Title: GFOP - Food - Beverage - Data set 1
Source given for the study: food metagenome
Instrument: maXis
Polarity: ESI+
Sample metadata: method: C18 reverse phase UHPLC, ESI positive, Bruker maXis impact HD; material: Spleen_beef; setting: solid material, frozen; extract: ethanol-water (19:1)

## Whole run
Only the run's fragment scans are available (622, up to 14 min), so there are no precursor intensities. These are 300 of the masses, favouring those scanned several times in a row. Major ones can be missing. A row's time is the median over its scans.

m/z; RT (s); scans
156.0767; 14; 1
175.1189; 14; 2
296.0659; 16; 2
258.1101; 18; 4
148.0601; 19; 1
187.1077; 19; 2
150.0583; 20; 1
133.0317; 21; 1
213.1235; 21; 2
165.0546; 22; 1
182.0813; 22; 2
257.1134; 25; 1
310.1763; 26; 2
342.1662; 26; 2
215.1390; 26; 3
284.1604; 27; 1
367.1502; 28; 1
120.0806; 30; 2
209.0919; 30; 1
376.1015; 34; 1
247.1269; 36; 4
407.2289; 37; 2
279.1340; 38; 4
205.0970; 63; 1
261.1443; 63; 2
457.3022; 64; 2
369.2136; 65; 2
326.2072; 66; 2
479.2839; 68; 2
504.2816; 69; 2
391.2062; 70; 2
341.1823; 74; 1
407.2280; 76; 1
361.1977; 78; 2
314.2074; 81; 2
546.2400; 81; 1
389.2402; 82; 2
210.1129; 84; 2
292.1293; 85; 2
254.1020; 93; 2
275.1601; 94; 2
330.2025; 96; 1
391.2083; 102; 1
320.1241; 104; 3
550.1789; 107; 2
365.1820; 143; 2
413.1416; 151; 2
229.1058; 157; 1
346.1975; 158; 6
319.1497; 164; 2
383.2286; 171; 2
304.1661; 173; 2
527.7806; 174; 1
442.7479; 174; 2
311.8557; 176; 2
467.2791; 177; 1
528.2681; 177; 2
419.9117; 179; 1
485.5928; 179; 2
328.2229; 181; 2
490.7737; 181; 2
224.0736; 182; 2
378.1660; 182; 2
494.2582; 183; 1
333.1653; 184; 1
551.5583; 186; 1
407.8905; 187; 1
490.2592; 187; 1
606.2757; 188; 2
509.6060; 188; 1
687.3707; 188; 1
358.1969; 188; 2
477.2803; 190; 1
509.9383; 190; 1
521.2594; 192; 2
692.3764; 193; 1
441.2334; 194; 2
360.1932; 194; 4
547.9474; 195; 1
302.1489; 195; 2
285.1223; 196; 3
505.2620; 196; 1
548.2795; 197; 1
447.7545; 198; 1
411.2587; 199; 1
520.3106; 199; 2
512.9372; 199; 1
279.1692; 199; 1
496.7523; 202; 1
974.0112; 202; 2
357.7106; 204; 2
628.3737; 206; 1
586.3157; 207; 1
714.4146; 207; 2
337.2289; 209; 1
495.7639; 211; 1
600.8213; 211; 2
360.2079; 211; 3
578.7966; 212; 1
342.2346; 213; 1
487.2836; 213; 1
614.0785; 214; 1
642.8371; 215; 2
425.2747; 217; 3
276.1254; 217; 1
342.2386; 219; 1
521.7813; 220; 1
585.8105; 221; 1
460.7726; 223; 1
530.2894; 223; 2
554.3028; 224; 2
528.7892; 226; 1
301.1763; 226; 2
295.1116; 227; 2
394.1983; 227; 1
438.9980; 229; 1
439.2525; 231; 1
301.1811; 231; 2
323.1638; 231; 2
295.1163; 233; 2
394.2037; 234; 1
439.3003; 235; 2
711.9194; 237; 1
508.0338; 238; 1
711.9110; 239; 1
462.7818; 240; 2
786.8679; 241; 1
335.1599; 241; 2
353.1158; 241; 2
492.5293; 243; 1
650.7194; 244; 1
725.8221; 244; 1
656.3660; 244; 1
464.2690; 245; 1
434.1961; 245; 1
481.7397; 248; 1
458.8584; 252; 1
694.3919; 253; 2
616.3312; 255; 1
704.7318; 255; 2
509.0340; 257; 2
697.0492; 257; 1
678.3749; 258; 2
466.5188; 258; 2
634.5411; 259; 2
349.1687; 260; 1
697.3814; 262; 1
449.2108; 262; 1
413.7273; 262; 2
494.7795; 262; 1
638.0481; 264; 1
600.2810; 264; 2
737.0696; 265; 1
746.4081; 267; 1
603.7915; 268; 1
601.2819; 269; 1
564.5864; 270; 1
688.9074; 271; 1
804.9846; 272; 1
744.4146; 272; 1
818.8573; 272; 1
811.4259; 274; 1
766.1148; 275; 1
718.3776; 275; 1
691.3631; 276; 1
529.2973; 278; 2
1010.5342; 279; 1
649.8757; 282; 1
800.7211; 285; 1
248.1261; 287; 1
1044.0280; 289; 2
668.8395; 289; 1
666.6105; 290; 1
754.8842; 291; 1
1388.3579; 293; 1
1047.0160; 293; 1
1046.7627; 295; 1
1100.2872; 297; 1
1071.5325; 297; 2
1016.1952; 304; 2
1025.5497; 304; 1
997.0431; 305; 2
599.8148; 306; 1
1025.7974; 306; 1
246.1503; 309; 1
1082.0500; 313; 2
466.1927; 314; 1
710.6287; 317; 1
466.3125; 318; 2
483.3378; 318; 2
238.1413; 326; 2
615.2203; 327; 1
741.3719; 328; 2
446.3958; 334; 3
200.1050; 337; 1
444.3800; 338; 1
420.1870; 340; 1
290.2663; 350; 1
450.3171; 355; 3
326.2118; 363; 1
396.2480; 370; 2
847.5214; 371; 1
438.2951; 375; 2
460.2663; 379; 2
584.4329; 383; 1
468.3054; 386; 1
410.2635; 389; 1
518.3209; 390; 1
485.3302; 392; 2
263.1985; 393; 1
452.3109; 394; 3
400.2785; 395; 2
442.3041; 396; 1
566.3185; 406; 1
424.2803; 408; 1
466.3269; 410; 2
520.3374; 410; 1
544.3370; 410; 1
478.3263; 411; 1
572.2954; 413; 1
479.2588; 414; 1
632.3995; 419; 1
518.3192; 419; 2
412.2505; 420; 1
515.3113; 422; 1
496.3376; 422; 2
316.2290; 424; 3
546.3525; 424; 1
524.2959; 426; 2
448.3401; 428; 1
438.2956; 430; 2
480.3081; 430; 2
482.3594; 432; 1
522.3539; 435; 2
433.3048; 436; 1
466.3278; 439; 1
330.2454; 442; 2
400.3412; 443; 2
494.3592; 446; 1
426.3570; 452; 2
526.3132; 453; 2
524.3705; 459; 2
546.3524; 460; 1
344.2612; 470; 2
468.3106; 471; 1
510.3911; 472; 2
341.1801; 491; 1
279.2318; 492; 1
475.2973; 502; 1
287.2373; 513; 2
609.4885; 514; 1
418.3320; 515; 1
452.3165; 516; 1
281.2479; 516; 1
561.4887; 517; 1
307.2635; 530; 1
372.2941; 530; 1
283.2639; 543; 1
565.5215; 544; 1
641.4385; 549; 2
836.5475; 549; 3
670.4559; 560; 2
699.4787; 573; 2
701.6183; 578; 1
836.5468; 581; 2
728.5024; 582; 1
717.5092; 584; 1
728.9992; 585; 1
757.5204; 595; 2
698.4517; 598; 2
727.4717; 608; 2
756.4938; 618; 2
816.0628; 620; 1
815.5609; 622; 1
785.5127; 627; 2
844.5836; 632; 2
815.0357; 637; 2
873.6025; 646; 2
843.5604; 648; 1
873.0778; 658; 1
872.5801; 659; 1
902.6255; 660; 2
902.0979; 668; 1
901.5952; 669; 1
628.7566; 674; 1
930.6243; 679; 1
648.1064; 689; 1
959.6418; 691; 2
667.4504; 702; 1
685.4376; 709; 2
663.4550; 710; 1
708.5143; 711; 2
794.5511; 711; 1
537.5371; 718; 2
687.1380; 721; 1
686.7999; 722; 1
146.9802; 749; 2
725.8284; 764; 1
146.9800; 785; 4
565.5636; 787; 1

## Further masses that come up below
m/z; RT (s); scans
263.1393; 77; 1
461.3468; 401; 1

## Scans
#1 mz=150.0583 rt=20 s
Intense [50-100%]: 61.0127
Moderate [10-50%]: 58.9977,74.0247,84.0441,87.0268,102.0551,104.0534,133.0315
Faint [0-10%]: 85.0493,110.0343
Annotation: Best structure, with high confidence: Methionine, CSCCC(N)C(=O)O (C5H11NO2S, [M+H]+). Confidence 0.96.
Peak formulas, by exact mass: 133.0315 C5H9O2S+ (NH3 lost); 104.0534 C4H10NS+ (CH2O2 lost); 102.0551 C4H8NO2+ (CH4S lost); 87.0268 C4H7S+ (CH5NO2 lost); 84.0441 C4H6NO+; 74.0247 C2H4NO2+ (C3H8S lost)
Possible structures for C5H11NO2S [M+H]+ (probability): Methionine, CSCCC(N)C(=O)O, p=0.96; not listed, p=0.04

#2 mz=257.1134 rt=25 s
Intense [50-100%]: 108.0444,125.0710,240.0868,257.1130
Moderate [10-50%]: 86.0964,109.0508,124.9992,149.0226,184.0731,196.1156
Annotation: [M+H]+ of C11H16N2O5; best candidate, uncertain: 1-(beta-Ribofuranosyl)-1,4-dihydronicotinamide, NC(=O)C1=CN(C2OC(CO)C(O)C2O)C=CC1. Confidence 0.54.
Peak formulas, by exact mass: 257.1130 C11H17N2O5+ (precursor); 240.0868 C11H14NO5+ (NH3 lost); 149.0226 C8H5O3+; 125.0710 C6H9N2O+; 124.9992 C4HN2O3+; 109.0508 C3H9O4+; 108.0444 C6H6NO+; 86.0964 C5H12N+
Possible structures for C11H16N2O5 [M+H]+ (probability): 1-(beta-Ribofuranosyl)-1,4-dihydronicotinamide, NC(=O)C1=CN(C2OC(CO)C(O)C2O)C=CC1, p=0.54; NC(=O)C1=CN(C2(O)COC(CO)C2O)C=CC1, p=0.03; not listed, p=0.43

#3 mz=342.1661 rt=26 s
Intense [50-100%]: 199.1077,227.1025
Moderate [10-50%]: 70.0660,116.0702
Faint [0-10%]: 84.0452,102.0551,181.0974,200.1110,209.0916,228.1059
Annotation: [M+H]+ of C15H23N3O6; probably Pro-Glu-Pro, O=C(O)CCC(NC(=O)C1CCCN1)C(=O)N1CCCC1C(=O)O or a near isomer. Confidence 0.72. Likely class: Polypeptides.
Peak formulas, by exact mass: 227.1025 C10H15N2O4+; 209.0916 C10H13N2O3+; 199.1077 C9H15N2O3+; 181.0974 C9H13N2O2+; 116.0702 C5H10NO2+; 102.0551 C4H8NO2+; 84.0452 C4H6NO+; 70.0660 C4H8N+

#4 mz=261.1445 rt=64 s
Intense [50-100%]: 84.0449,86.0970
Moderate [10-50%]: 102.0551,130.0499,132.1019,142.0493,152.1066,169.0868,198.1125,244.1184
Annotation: [M+H]+ of C11H20N2O5. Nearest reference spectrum gamma-Glutamylleucine, CC(C)CC(NC(=O)CCC(N)C(=O)O)C(=O)O; the fit is partial, so an isomer is as likely. Compound class: Organic acids and derivatives > Carboxylic acids and derivatives.
Peak formulas, by exact mass: 198.1125 C10H16NO3+ (CH5NO2 lost); 152.1066 C9H14NO+; 142.0493 C6H8NO3+; 132.1019 C6H14NO2+; 130.0499 C5H8NO3+; 86.0970 C5H12N+; 84.0449 C4H6NO+

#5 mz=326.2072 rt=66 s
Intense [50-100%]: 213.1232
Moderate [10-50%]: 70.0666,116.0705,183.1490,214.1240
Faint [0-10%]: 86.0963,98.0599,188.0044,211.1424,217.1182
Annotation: Tentatively Ile-Pro-Pro, CCC(C)C(N)C(=O)N1CCCC1C(=O)N1CCCC1C(=O)O or a related isomer (C16H27N3O4, [M+H]+). Confidence 0.52. Likely class: Polypeptides.
Peak formulas, by exact mass: 217.1182 C9H17N2O4+; 213.1232 C10H17N2O3+; 211.1424 C11H19N2O2+; 183.1490 C10H19N2O+; 116.0705 C5H10NO2+; 98.0599 C5H8NO+; 86.0963 C5H12N+; 70.0666 C4H8N+
Possible structures for C16H27N3O4 [M+H]+ (probability): Ile-Pro-Pro, CCC(C)C(N)C(=O)N1CCCC1C(=O)N1CCCC1C(=O)O, p=0.34; Leu-Pro-Pro, CC(C)CC(N)C(=O)N1CCCC1C(=O)N1CCCC1C(=O)O, p=0.30; not listed, p=0.36

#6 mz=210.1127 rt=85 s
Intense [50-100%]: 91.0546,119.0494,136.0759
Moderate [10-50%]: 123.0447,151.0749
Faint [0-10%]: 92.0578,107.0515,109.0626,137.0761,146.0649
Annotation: Best structure, with high confidence: Tyrosine ethyl ester, CCOC(=O)C(N)Cc1ccc(O)cc1 (C11H15NO3, [M+H]+). Confidence 0.93. Likely class: Carboxylic acids and derivatives.
Peak formulas, by exact mass: 151.0749 C9H11O2+ (C2H5NO lost); 136.0759 C8H10NO+ tyrosine immonium; 123.0447 C7H7O2+ (C4H9NO lost); 119.0494 C8H7O+ (C3H9NO2 lost); 91.0546 C7H7+ benzyl/tropylium
Possible structures for C11H15NO3 [M+H]+ (probability): Tyrosine ethyl ester, CCOC(=O)C(N)Cc1ccc(O)cc1, p=0.93; not listed, p=0.07

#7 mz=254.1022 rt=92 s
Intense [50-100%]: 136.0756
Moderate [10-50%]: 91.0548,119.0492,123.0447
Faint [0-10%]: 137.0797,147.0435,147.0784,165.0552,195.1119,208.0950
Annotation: [M+H]+ of C12H15NO5; best candidate, uncertain: N-Lactoyl-tyrosine (N-Lac-Tyr), CC(O)C(=O)NC(Cc1ccc(O)cc1)C(=O)O. Confidence 0.67.
Peak formulas, by exact mass: 165.0552 C9H9O3+ (C3H7NO2 lost); 136.0756 C8H10NO+; 123.0447 C7H7O2+; 119.0492 C8H7O+; 91.0548 C7H7+
Possible structures for C12H15NO5 [M+H]+ (probability): N-Lactoyl-tyrosine (N-Lac-Tyr), CC(O)C(=O)NC(Cc1ccc(O)cc1)C(=O)O, p=0.67; not listed, p=0.33

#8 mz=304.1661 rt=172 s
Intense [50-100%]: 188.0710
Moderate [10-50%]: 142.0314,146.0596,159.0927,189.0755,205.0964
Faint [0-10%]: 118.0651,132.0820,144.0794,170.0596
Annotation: Tentatively Val-trp, CC(C)C(N)C(=O)NC(Cc1c[nH]c2ccccc12)C(=O)O or a related isomer (C16H21N3O3, [M+H]+). Confidence 0.62.
Peak formulas, by exact mass: 205.0964 C11H13N2O2+ (C5H9NO lost); 188.0710 C11H10NO2+; 170.0596 C11H8NO+; 159.0927 C10H11N2+; 146.0596 C9H8NO+; 144.0794 C10H10N+; 132.0820 C9H10N+; 118.0651 C8H8N+

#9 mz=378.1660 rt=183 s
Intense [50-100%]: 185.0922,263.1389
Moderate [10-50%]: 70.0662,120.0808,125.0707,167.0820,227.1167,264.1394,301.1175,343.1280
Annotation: Tentatively Asp-Pro-Phe, NC(CC(=O)O)C(=O)N1CCCC1C(=O)NC(Cc1ccccc1)C(=O)O or a related isomer (C18H23N3O6, [M+H]+). Confidence 0.51. Likely class: Polypeptides.
Peak formulas, by exact mass: 343.1280 C18H19N2O5+ (H2O + NH3 lost); 301.1175 C16H17N2O4+ (C2H7NO2 lost); 263.1389 C14H19N2O3+; 227.1167 C14H15N2O+; 185.0922 C8H13N2O3+; 167.0820 C8H11N2O2+; 125.0707 C6H9N2O+; 120.0808 C8H10N+; 70.0662 C4H8N+

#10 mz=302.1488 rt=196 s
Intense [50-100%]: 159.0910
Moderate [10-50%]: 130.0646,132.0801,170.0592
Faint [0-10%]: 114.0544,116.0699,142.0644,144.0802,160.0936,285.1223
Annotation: C16H19N3O3, [M+H]+: trp-pro or an isomer (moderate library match). NC(Cc1c[nH]c2ccccc12)C(=O)N1CCCC1C(=O)O. Compound class: Organic acids and derivatives > Carboxylic acids and derivatives.
Peak formulas, by exact mass: 285.1223 C16H17N2O3+ (NH3 lost); 170.0592 C11H8NO+; 159.0910 C10H11N2+; 144.0802 C10H10N+; 132.0801 C9H10N+

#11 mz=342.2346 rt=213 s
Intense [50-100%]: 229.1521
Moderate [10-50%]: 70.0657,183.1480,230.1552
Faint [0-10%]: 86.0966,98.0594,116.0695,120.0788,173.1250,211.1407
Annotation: diprotin A, CCC(C)C(N)C(=O)N1CCCC1C(=O)NC(C(=O)O)C(C)CC or a close isomer (C17H31N3O4, [M+H]+). Confidence 0.97. Likely class: Carboxylic acids and derivatives.
Peak formulas, by exact mass: 229.1521 C11H21N2O3+; 183.1480 C10H19N2O+; 86.0966 C5H12N+; 70.0657 C4H8N+
Possible structures for C17H31N3O4 [M+H]+ (probability): diprotin A, CCC(C)C(N)C(=O)N1CCCC1C(=O)NC(C(=O)O)C(C)CC, p=0.15; Leu-Pro-Ile, CCC(C)C(NC(=O)C1CCCN1C(=O)C(N)CC(C)C)C(=O)O, p=0.04; Ile-Pro-Leu, CCC(C)C(N)C(=O)N1CCCC1C(=O)NC(CC(C)C)C(=O)O, p=0.04; not listed, p=0.77

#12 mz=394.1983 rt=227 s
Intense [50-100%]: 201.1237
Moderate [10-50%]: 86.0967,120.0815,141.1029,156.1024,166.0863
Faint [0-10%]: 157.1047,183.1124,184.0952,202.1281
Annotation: Tentatively Asp-Leu-Phe, CC(C)CC(NC(=O)C(N)CC(=O)O)C(=O)NC(Cc1ccccc1)C(=O)O or a related isomer (C19H27N3O6, [M+H]+). Confidence 0.52.
Peak formulas, by exact mass: 201.1237 C9H17N2O3+; 184.0952 C9H14NO3+; 183.1124 C9H15N2O2+; 166.0863 C9H12NO2+; 156.1024 C8H14NO2+; 141.1029 C7H13N2O+; 120.0815 C8H10N+; 86.0967 C5H12N+
Possible structures for C19H27N3O6 [M+H]+ (probability): Asp-Leu-Phe, CC(C)CC(NC(=O)C(N)CC(=O)O)C(=O)NC(Cc1ccccc1)C(=O)O, p=0.24; Asp-Ile-Phe, CCC(C)C(NC(=O)C(N)CC(=O)O)C(=O)NC(Cc1ccccc1)C(=O)O, p=0.09; not listed, p=0.67

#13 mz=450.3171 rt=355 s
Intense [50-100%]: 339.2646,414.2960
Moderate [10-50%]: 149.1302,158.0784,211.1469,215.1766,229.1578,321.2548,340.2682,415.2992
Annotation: [M+H]+, C26H43NO5, CC(CCC(=O)NCC(=O)O)C1CCC2C3CCC4CC(O)CCC4(C)C3CC(O)C12C, glycodeoxycholic acid [level 2].
Peak formulas, by exact mass: 414.2960 C26H40NO3+ (2 H2O lost); 339.2646 C24H35O+; 321.2548 C24H33+; 229.1578 C16H21O+; 211.1469 C16H19+

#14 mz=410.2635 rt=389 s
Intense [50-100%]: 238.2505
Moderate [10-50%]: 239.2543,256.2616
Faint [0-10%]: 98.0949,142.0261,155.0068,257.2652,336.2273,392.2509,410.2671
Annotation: Lipid LPE O-14:1 (C19H40NO6P, [M+H]+); chains and positions are not fixed. Confidence 0.92.
Peak formulas, by exact mass: 410.2671 C19H41NO6P+ (precursor); 336.2273 C16H35NO4P+ (C3H6O2 lost); 256.2616 C16H34NO+; 238.2505 C16H32N+

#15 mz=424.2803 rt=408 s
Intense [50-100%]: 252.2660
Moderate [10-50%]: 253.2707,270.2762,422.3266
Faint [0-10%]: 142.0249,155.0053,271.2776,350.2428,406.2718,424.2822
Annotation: Likely the lipid LPE O-15:1 (C20H42NO6P, [M+H]+). Confidence 0.89.
Peak formulas, by exact mass: 424.2822 C20H43NO6P+ (precursor); 406.2718 C20H41NO5P+ (H2O lost); 350.2428 C17H37NO4P+ (C3H6O2 lost); 270.2762 C17H36NO+; 252.2660 C17H34N+; 142.0249 C2H9NO4P+

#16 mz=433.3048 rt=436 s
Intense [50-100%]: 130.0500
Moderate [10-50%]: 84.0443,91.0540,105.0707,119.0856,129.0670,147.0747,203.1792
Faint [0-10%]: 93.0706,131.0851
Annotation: Lipid FA 20:4 amide of glutamine (C25H40N2O4, [M+H]+), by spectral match. Double-bond position and branching are not determined. (N-acyl amide).
Peak formulas, by exact mass: 203.1792 C15H23+; 147.0747 C5H11N2O3+; 131.0851 C10H11+; 130.0500 C5H8NO3+; 129.0670 C5H9N2O2+; 119.0856 C9H11+; 105.0707 C8H9+; 93.0706 C7H9+; 91.0540 C7H7+; 84.0443 C4H6NO+

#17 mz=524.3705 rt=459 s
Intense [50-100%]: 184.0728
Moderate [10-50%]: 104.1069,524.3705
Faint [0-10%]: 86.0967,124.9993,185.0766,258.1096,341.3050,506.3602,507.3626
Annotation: Level 3: LPC 18:0 | C26H54NO7P | [M+H]+.
Peak formulas, by exact mass: 524.3705 C26H55NO7P+ (precursor); 506.3602 C26H53NO6P+ (H2O lost); 341.3050 C21H41O3+; 184.0728 C5H15NO4P+; 124.9993 C2H6O4P+; 104.1069 C5H14NO+

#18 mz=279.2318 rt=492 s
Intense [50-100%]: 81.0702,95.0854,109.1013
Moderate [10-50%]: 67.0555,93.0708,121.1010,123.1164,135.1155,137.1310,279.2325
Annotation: C18H30O2, seen as [M+H]+: FA 18:3. Class: fatty acid.
Peak formulas, by exact mass: 279.2325 C18H31O2+ (precursor); 137.1310 C10H17+; 135.1155 C10H15+; 123.1164 C9H15+; 121.1010 C9H13+; 109.1013 C8H13+; 95.0854 C7H11+; 93.0708 C7H9+; 81.0702 C6H9+; 67.0555 C5H7+

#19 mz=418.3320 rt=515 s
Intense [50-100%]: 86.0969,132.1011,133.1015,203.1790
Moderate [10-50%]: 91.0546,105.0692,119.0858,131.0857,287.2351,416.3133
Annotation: C26H43NO3, seen as [M+H]+: FA 20:4 amide of leucine. Double-bond position and branching are not determined. Class: N-acyl amide.
Peak formulas, by exact mass: 287.2351 C20H31O+; 203.1790 C15H23+; 133.1015 C10H13+; 132.1011 C6H14NO2+; 131.0857 C10H11+; 119.0858 C9H11+; 105.0692 C8H9+; 91.0546 C7H7+; 86.0969 C5H12N+

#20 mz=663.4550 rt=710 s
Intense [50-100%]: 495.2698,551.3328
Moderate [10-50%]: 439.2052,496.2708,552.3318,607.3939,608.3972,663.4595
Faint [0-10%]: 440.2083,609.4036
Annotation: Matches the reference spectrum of Tris(2,4-di-tert-butylphenyl)phosphate. Formula C42H63O4P, ion [M+H]+, structure CC(C)(C)c1ccc(OP(=O)(Oc2ccc(C(C)(C)C)cc2C(C)(C)C)Oc2ccc(C(C)(C)C)cc2C(C)(C)C)c(C(C)(C)C)c1. Class: Organic phosphoric acids and derivatives.
Peak formulas, by exact mass: 663.4595 C42H64O4P+ (precursor); 609.4036 C38H58O4P+ (C4H6 lost); 607.3939 C38H56O4P+ (C4H8 lost); 551.3328 C34H48O4P+; 495.2698 C30H40O4P+; 439.2052 C26H32O4P+

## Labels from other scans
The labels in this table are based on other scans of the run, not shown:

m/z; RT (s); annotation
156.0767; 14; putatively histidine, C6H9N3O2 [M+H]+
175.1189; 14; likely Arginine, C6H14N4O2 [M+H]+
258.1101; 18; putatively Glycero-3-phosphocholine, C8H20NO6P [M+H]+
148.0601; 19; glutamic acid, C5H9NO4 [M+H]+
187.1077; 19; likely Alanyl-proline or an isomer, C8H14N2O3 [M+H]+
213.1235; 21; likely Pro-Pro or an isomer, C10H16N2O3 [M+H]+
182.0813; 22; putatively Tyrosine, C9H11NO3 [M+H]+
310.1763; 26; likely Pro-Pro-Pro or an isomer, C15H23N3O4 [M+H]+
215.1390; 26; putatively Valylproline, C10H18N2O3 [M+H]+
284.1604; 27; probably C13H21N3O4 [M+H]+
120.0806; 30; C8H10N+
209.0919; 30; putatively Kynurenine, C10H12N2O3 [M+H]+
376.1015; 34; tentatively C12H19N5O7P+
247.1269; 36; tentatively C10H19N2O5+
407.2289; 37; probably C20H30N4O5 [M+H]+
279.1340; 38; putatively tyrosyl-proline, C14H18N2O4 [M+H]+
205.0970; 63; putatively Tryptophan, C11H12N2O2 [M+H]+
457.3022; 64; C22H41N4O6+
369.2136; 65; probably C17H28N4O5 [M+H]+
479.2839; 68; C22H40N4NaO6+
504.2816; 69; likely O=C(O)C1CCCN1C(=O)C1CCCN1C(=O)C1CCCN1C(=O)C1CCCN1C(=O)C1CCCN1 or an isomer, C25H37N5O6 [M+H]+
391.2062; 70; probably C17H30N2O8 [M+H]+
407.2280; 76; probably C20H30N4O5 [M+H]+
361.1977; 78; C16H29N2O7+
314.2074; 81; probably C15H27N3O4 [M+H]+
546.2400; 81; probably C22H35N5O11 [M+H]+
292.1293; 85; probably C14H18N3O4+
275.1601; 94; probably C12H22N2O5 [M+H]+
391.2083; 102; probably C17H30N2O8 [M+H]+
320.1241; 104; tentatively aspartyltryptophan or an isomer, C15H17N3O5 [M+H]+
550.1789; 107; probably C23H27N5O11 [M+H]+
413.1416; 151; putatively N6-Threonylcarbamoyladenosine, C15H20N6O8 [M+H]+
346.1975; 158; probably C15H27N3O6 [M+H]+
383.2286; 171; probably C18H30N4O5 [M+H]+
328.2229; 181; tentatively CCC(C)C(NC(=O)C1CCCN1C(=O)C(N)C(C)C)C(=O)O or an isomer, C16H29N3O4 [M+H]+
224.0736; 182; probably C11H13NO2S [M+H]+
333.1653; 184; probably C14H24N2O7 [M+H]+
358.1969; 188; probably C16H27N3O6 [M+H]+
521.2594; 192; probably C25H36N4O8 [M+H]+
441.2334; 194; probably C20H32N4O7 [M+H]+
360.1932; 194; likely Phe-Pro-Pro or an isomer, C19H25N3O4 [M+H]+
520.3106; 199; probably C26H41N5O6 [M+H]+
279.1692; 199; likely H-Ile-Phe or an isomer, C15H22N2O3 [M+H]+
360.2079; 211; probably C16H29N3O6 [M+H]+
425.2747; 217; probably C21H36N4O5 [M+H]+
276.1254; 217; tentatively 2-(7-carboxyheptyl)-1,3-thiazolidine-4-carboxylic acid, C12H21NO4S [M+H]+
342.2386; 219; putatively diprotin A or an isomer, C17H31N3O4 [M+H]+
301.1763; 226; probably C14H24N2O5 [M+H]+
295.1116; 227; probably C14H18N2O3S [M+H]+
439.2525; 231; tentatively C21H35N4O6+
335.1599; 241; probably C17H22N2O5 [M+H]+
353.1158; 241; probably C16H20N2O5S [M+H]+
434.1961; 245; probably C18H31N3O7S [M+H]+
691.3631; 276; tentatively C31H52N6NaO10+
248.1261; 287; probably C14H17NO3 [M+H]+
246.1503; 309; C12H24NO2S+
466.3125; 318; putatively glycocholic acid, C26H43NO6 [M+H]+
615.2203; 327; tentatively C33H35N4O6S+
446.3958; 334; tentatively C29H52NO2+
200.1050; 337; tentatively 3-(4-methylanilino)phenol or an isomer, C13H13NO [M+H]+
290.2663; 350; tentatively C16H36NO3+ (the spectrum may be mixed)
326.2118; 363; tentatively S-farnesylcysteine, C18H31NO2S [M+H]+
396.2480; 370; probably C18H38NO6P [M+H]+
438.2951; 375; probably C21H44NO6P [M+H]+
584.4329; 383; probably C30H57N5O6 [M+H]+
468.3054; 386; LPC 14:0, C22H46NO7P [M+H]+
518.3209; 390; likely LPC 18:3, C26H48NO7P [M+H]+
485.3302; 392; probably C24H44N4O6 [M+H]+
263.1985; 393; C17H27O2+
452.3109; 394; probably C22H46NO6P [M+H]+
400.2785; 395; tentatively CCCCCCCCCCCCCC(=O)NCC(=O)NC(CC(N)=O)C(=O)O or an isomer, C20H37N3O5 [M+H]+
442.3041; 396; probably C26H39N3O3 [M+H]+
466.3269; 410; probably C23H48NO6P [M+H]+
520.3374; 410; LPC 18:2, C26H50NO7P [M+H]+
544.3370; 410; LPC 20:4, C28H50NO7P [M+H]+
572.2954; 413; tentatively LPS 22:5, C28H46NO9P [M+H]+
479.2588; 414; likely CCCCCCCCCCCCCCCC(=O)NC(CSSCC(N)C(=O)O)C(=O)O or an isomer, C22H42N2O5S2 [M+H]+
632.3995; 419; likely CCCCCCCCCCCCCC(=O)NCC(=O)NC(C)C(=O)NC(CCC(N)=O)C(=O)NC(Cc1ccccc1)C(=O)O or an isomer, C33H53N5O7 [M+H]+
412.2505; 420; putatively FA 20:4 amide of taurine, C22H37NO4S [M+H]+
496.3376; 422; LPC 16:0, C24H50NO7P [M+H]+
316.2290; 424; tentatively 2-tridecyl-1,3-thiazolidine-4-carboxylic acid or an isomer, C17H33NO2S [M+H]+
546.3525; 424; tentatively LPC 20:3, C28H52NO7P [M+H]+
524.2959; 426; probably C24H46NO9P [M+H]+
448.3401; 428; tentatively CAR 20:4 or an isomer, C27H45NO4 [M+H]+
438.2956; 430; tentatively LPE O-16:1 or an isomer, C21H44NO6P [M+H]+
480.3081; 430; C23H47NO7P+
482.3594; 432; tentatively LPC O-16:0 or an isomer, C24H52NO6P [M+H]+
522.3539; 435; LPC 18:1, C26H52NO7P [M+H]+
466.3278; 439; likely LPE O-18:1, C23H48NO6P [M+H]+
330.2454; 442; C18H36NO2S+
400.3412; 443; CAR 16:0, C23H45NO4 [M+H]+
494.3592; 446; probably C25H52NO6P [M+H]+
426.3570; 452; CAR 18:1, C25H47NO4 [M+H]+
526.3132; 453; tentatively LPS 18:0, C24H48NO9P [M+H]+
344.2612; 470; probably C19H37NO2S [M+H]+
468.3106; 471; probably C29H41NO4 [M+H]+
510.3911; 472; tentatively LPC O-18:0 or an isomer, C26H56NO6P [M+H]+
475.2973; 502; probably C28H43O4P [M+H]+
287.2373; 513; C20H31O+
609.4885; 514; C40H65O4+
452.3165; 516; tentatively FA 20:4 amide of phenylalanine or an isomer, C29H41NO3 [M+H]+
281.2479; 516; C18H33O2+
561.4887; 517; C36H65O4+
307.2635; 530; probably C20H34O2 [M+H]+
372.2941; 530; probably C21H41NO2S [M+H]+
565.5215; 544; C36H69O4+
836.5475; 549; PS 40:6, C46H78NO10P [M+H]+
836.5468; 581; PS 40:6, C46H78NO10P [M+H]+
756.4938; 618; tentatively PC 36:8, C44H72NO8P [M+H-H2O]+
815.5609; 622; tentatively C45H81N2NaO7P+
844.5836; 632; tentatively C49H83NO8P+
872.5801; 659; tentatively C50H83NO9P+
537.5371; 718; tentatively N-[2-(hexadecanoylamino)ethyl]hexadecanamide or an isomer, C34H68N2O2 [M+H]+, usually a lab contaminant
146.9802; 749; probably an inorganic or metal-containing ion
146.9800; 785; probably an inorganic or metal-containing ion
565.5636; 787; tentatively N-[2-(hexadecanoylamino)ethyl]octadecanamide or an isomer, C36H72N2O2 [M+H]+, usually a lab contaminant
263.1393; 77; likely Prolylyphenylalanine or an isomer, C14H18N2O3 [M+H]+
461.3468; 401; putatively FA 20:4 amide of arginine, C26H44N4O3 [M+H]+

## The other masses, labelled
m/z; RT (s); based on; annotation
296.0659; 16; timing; probably [M+K]+ of the molecule that gives 258.1101 (putatively Glycero-3-phosphocholine)
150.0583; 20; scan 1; Methionine, C5H11NO2S [M+H]+
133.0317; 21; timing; probably [M+H-NH3]+ of the molecule that gives 150.0583 (Methionine)
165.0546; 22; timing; probably [M+H-NH3]+ of the molecule that gives 182.0813 (putatively Tyrosine)
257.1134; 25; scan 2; tentatively 1-(beta-Ribofuranosyl)-1,4-dihydronicotinamide, C11H16N2O5 [M+H]+
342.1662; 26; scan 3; likely Pro-Glu-Pro or an isomer, C15H23N3O6 [M+H]+
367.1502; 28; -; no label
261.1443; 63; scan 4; tentatively gamma-Glutamylleucine or an isomer, C11H20N2O5 [M+H]+
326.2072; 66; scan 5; tentatively Ile-Pro-Pro or an isomer, C16H27N3O4 [M+H]+
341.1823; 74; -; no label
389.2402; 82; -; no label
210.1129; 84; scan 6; Tyrosine ethyl ester, C11H15NO3 [M+H]+
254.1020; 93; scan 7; tentatively N-Lactoyl-tyrosine (N-Lac-Tyr), C12H15NO5 [M+H]+
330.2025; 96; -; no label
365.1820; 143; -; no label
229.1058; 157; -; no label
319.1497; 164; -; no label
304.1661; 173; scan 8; tentatively Val-trp or an isomer, C16H21N3O3 [M+H]+
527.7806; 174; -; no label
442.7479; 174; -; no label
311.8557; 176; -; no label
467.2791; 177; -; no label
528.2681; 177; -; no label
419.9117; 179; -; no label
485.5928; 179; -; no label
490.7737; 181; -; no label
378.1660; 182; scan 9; tentatively Asp-Pro-Phe or an isomer, C18H23N3O6 [M+H]+
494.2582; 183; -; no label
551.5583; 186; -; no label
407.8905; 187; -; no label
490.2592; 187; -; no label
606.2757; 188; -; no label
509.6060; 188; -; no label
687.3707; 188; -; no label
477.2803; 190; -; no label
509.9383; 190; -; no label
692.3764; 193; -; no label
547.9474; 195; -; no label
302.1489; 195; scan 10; tentatively trp-pro or an isomer, C16H19N3O3 [M+H]+
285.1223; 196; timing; probably [M+H-NH3]+ of the molecule that gives 302.1489 (tentatively trp-pro or an isomer)
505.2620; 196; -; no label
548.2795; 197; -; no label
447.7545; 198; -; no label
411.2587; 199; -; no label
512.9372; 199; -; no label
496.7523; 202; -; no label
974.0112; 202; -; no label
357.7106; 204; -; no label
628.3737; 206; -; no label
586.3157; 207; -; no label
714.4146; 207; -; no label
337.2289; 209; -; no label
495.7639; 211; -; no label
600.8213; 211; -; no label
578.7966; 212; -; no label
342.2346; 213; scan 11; diprotin A or an isomer, C17H31N3O4 [M+H]+
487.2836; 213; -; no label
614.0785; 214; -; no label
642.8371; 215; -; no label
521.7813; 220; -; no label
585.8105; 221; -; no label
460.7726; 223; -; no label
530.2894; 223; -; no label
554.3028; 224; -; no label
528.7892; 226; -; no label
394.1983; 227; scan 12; tentatively Asp-Leu-Phe or an isomer, C19H27N3O6 [M+H]+
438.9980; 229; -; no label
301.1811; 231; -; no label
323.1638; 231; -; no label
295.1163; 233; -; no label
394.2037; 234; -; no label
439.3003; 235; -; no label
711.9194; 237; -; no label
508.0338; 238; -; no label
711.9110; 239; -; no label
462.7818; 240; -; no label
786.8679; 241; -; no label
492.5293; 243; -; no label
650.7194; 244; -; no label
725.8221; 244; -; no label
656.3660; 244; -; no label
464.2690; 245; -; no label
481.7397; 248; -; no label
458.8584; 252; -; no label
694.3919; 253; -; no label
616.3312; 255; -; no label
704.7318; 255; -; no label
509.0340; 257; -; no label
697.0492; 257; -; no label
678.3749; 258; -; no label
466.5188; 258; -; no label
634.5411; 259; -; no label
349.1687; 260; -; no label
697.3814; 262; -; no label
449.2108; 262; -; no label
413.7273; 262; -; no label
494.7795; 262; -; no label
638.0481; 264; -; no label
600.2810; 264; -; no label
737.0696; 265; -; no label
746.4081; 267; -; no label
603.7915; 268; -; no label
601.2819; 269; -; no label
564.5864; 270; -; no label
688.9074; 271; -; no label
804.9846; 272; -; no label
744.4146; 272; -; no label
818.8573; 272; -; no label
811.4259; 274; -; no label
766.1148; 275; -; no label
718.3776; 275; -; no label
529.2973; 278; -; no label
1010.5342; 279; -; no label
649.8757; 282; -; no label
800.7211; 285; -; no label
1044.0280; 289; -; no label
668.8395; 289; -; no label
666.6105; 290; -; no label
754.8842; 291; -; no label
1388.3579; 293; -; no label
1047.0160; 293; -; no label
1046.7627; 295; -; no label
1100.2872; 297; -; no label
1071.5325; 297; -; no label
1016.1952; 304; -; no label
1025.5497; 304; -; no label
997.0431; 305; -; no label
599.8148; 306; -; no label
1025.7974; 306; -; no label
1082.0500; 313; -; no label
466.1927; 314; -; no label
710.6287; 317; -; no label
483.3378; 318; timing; probably [M+NH4]+ of the molecule that gives 466.3125 (putatively glycocholic acid)
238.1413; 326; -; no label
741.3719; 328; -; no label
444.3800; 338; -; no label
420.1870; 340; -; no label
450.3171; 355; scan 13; putatively glycodeoxycholic acid, C26H43NO5 [M+H]+
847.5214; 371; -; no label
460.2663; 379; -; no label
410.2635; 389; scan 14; LPE O-14:1, C19H40NO6P [M+H]+
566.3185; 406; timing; probably [M+Na]+ of the molecule that gives 544.3370 (LPC 20:4)
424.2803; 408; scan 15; likely LPE O-15:1, C20H42NO6P [M+H]+
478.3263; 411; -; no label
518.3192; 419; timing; probably [M+Na]+ of the molecule that gives 496.3376 (LPC 16:0)
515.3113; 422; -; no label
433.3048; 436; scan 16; putatively FA 20:4 amide of glutamine, C25H40N2O4 [M+H]+
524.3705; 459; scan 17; LPC 18:0, C26H54NO7P [M+H]+
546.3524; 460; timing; probably [M+Na]+ of the molecule that gives 524.3705 (LPC 18:0)
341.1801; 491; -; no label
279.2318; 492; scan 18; putatively FA 18:3, C18H30O2 [M+H]+
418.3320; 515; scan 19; putatively FA 20:4 amide of leucine, C26H43NO3 [M+H]+
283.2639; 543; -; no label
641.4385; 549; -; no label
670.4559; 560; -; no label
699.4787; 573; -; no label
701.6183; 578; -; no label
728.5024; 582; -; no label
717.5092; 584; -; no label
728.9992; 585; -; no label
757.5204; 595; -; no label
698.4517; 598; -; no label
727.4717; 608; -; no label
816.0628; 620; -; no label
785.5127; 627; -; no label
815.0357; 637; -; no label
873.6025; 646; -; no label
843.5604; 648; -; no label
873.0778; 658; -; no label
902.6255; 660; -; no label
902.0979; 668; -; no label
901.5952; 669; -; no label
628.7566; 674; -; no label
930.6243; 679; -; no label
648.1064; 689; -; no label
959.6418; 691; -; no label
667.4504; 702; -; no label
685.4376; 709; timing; probably [M+Na]+ of the molecule that gives 663.4550 (putatively Tris(2,4-di-tert-butylphenyl)phosphate), usually a lab contaminant
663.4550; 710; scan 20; putatively Tris(2,4-di-tert-butylphenyl)phosphate, C42H63O4P [M+H]+, usually a lab contaminant
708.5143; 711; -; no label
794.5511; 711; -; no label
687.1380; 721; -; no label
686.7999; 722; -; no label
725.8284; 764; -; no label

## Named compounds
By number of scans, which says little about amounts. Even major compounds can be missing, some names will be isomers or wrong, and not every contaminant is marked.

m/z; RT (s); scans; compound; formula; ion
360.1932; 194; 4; likely Phe-Pro-Pro or an isomer; C19H25N3O4; [M+H]+
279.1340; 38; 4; putatively tyrosyl-proline; C14H18N2O4; [M+H]+
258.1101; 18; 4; putatively Glycero-3-phosphocholine; C8H20NO6P; [M+H]+
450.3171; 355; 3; putatively glycodeoxycholic acid; C26H43NO5; [M+H]+
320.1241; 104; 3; tentatively aspartyltryptophan or an isomer; C15H17N3O5; [M+H]+
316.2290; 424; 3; tentatively 2-tridecyl-1,3-thiazolidine-4-carboxylic acid or an isomer; C17H33NO2S; [M+H]+
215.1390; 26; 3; putatively Valylproline; C10H18N2O3; [M+H]+
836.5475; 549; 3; PS 40:6; C46H78NO10P; [M+H]+
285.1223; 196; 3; tentatively trp-pro or an isomer; C16H19N3O3; probably [M+H-NH3]+
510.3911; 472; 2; tentatively LPC O-18:0 or an isomer; C26H56NO6P; [M+H]+
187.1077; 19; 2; likely Alanyl-proline or an isomer; C8H14N2O3; [M+H]+
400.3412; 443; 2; CAR 16:0; C23H45NO4; [M+H]+
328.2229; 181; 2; tentatively CCC(C)C(NC(=O)C1CCCN1C(=O)C(N)C(C)C)C(=O)O or an isomer; C16H29N3O4; [M+H]+
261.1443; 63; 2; tentatively gamma-Glutamylleucine or an isomer; C11H20N2O5; [M+H]+
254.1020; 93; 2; tentatively N-Lactoyl-tyrosine (N-Lac-Tyr); C12H15NO5; [M+H]+
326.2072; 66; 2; tentatively Ile-Pro-Pro or an isomer; C16H27N3O4; [M+H]+
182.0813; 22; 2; putatively Tyrosine; C9H11NO3; [M+H]+
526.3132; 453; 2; tentatively LPS 18:0; C24H48NO9P; [M+H]+
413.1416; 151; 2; putatively N6-Threonylcarbamoyladenosine; C15H20N6O8; [M+H]+
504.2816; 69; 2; likely O=C(O)C1CCCN1C(=O)C1CCCN1C(=O)C1CCCN1C(=O)C1CCCN1C(=O)C1CCCN1 or an isomer; C25H37N5O6; [M+H]+
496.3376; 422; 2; LPC 16:0; C24H50NO7P; [M+H]+
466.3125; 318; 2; putatively glycocholic acid; C26H43NO6; [M+H]+
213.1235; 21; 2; likely Pro-Pro or an isomer; C10H16N2O3; [M+H]+
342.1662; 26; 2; likely Pro-Glu-Pro or an isomer; C15H23N3O6; [M+H]+
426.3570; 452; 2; CAR 18:1; C25H47NO4; [M+H]+
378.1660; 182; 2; tentatively Asp-Pro-Phe or an isomer; C18H23N3O6; [M+H]+
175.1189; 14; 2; likely Arginine; C6H14N4O2; [M+H]+
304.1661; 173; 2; tentatively Val-trp or an isomer; C16H21N3O3; [M+H]+
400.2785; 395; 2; tentatively CCCCCCCCCCCCCC(=O)NCC(=O)NC(CC(N)=O)C(=O)O or an isomer; C20H37N3O5; [M+H]+
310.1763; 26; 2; likely Pro-Pro-Pro or an isomer; C15H23N3O4; [M+H]+
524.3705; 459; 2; LPC 18:0; C26H54NO7P; [M+H]+
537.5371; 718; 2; tentatively N-[2-(hexadecanoylamino)ethyl]hexadecanamide or an isomer, usually a lab contaminant; C34H68N2O2; [M+H]+
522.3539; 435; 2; LPC 18:1; C26H52NO7P; [M+H]+
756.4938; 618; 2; tentatively PC 36:8; C44H72NO8P; [M+H-H2O]+
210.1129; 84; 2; Tyrosine ethyl ester; C11H15NO3; [M+H]+
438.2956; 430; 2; tentatively LPE O-16:1 or an isomer; C21H44NO6P; [M+H]+
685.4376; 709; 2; putatively Tris(2,4-di-tert-butylphenyl)phosphate, usually a lab contaminant; C42H63O4P; probably [M+Na]+
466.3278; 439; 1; likely LPE O-18:1; C23H48NO6P; [M+H]+
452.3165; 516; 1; tentatively FA 20:4 amide of phenylalanine or an isomer; C29H41NO3; [M+H]+
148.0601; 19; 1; glutamic acid; C5H9NO4; [M+H]+
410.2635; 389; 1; LPE O-14:1; C19H40NO6P; [M+H]+
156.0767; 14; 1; putatively histidine; C6H9N3O2; [M+H]+
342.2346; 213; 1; diprotin A or an isomer; C17H31N3O4; [M+H]+
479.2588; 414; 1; likely CCCCCCCCCCCCCCCC(=O)NC(CSSCC(N)C(=O)O)C(=O)O or an isomer; C22H42N2O5S2; [M+H]+
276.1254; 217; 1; tentatively 2-(7-carboxyheptyl)-1,3-thiazolidine-4-carboxylic acid; C12H21NO4S; [M+H]+
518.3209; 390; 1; likely LPC 18:3; C26H48NO7P; [M+H]+
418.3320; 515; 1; putatively FA 20:4 amide of leucine; C26H43NO3; [M+H]+
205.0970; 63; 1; putatively Tryptophan; C11H12N2O2; [M+H]+
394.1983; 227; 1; tentatively Asp-Leu-Phe or an isomer; C19H27N3O6; [M+H]+
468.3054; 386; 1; LPC 14:0; C22H46NO7P; [M+H]+
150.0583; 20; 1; Methionine; C5H11NO2S; [M+H]+
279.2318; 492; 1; putatively FA 18:3; C18H30O2; [M+H]+
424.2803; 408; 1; likely LPE O-15:1; C20H42NO6P; [M+H]+
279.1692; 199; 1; likely H-Ile-Phe or an isomer; C15H22N2O3; [M+H]+
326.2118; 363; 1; tentatively S-farnesylcysteine; C18H31NO2S; [M+H]+
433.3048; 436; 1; putatively FA 20:4 amide of glutamine; C25H40N2O4; [M+H]+
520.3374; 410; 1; LPC 18:2; C26H50NO7P; [M+H]+
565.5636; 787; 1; tentatively N-[2-(hexadecanoylamino)ethyl]octadecanamide or an isomer, usually a lab contaminant; C36H72N2O2; [M+H]+
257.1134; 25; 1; tentatively 1-(beta-Ribofuranosyl)-1,4-dihydronicotinamide; C11H16N2O5; [M+H]+
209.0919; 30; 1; putatively Kynurenine; C10H12N2O3; [M+H]+
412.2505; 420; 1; putatively FA 20:4 amide of taurine; C22H37NO4S; [M+H]+
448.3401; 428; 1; tentatively CAR 20:4 or an isomer; C27H45NO4; [M+H]+
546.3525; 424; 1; tentatively LPC 20:3; C28H52NO7P; [M+H]+
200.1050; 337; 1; tentatively 3-(4-methylanilino)phenol or an isomer; C13H13NO; [M+H]+
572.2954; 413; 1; tentatively LPS 22:5; C28H46NO9P; [M+H]+
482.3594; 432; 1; tentatively LPC O-16:0 or an isomer; C24H52NO6P; [M+H]+
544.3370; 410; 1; LPC 20:4; C28H50NO7P; [M+H]+
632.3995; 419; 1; likely CCCCCCCCCCCCCC(=O)NCC(=O)NC(C)C(=O)NC(CCC(N)=O)C(=O)NC(Cc1ccccc1)C(=O)O or an isomer; C33H53N5O7; [M+H]+
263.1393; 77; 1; likely Prolylyphenylalanine or an isomer; C14H18N2O3; [M+H]+
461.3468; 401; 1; putatively FA 20:4 amide of arginine; C26H44N4O3; [M+H]+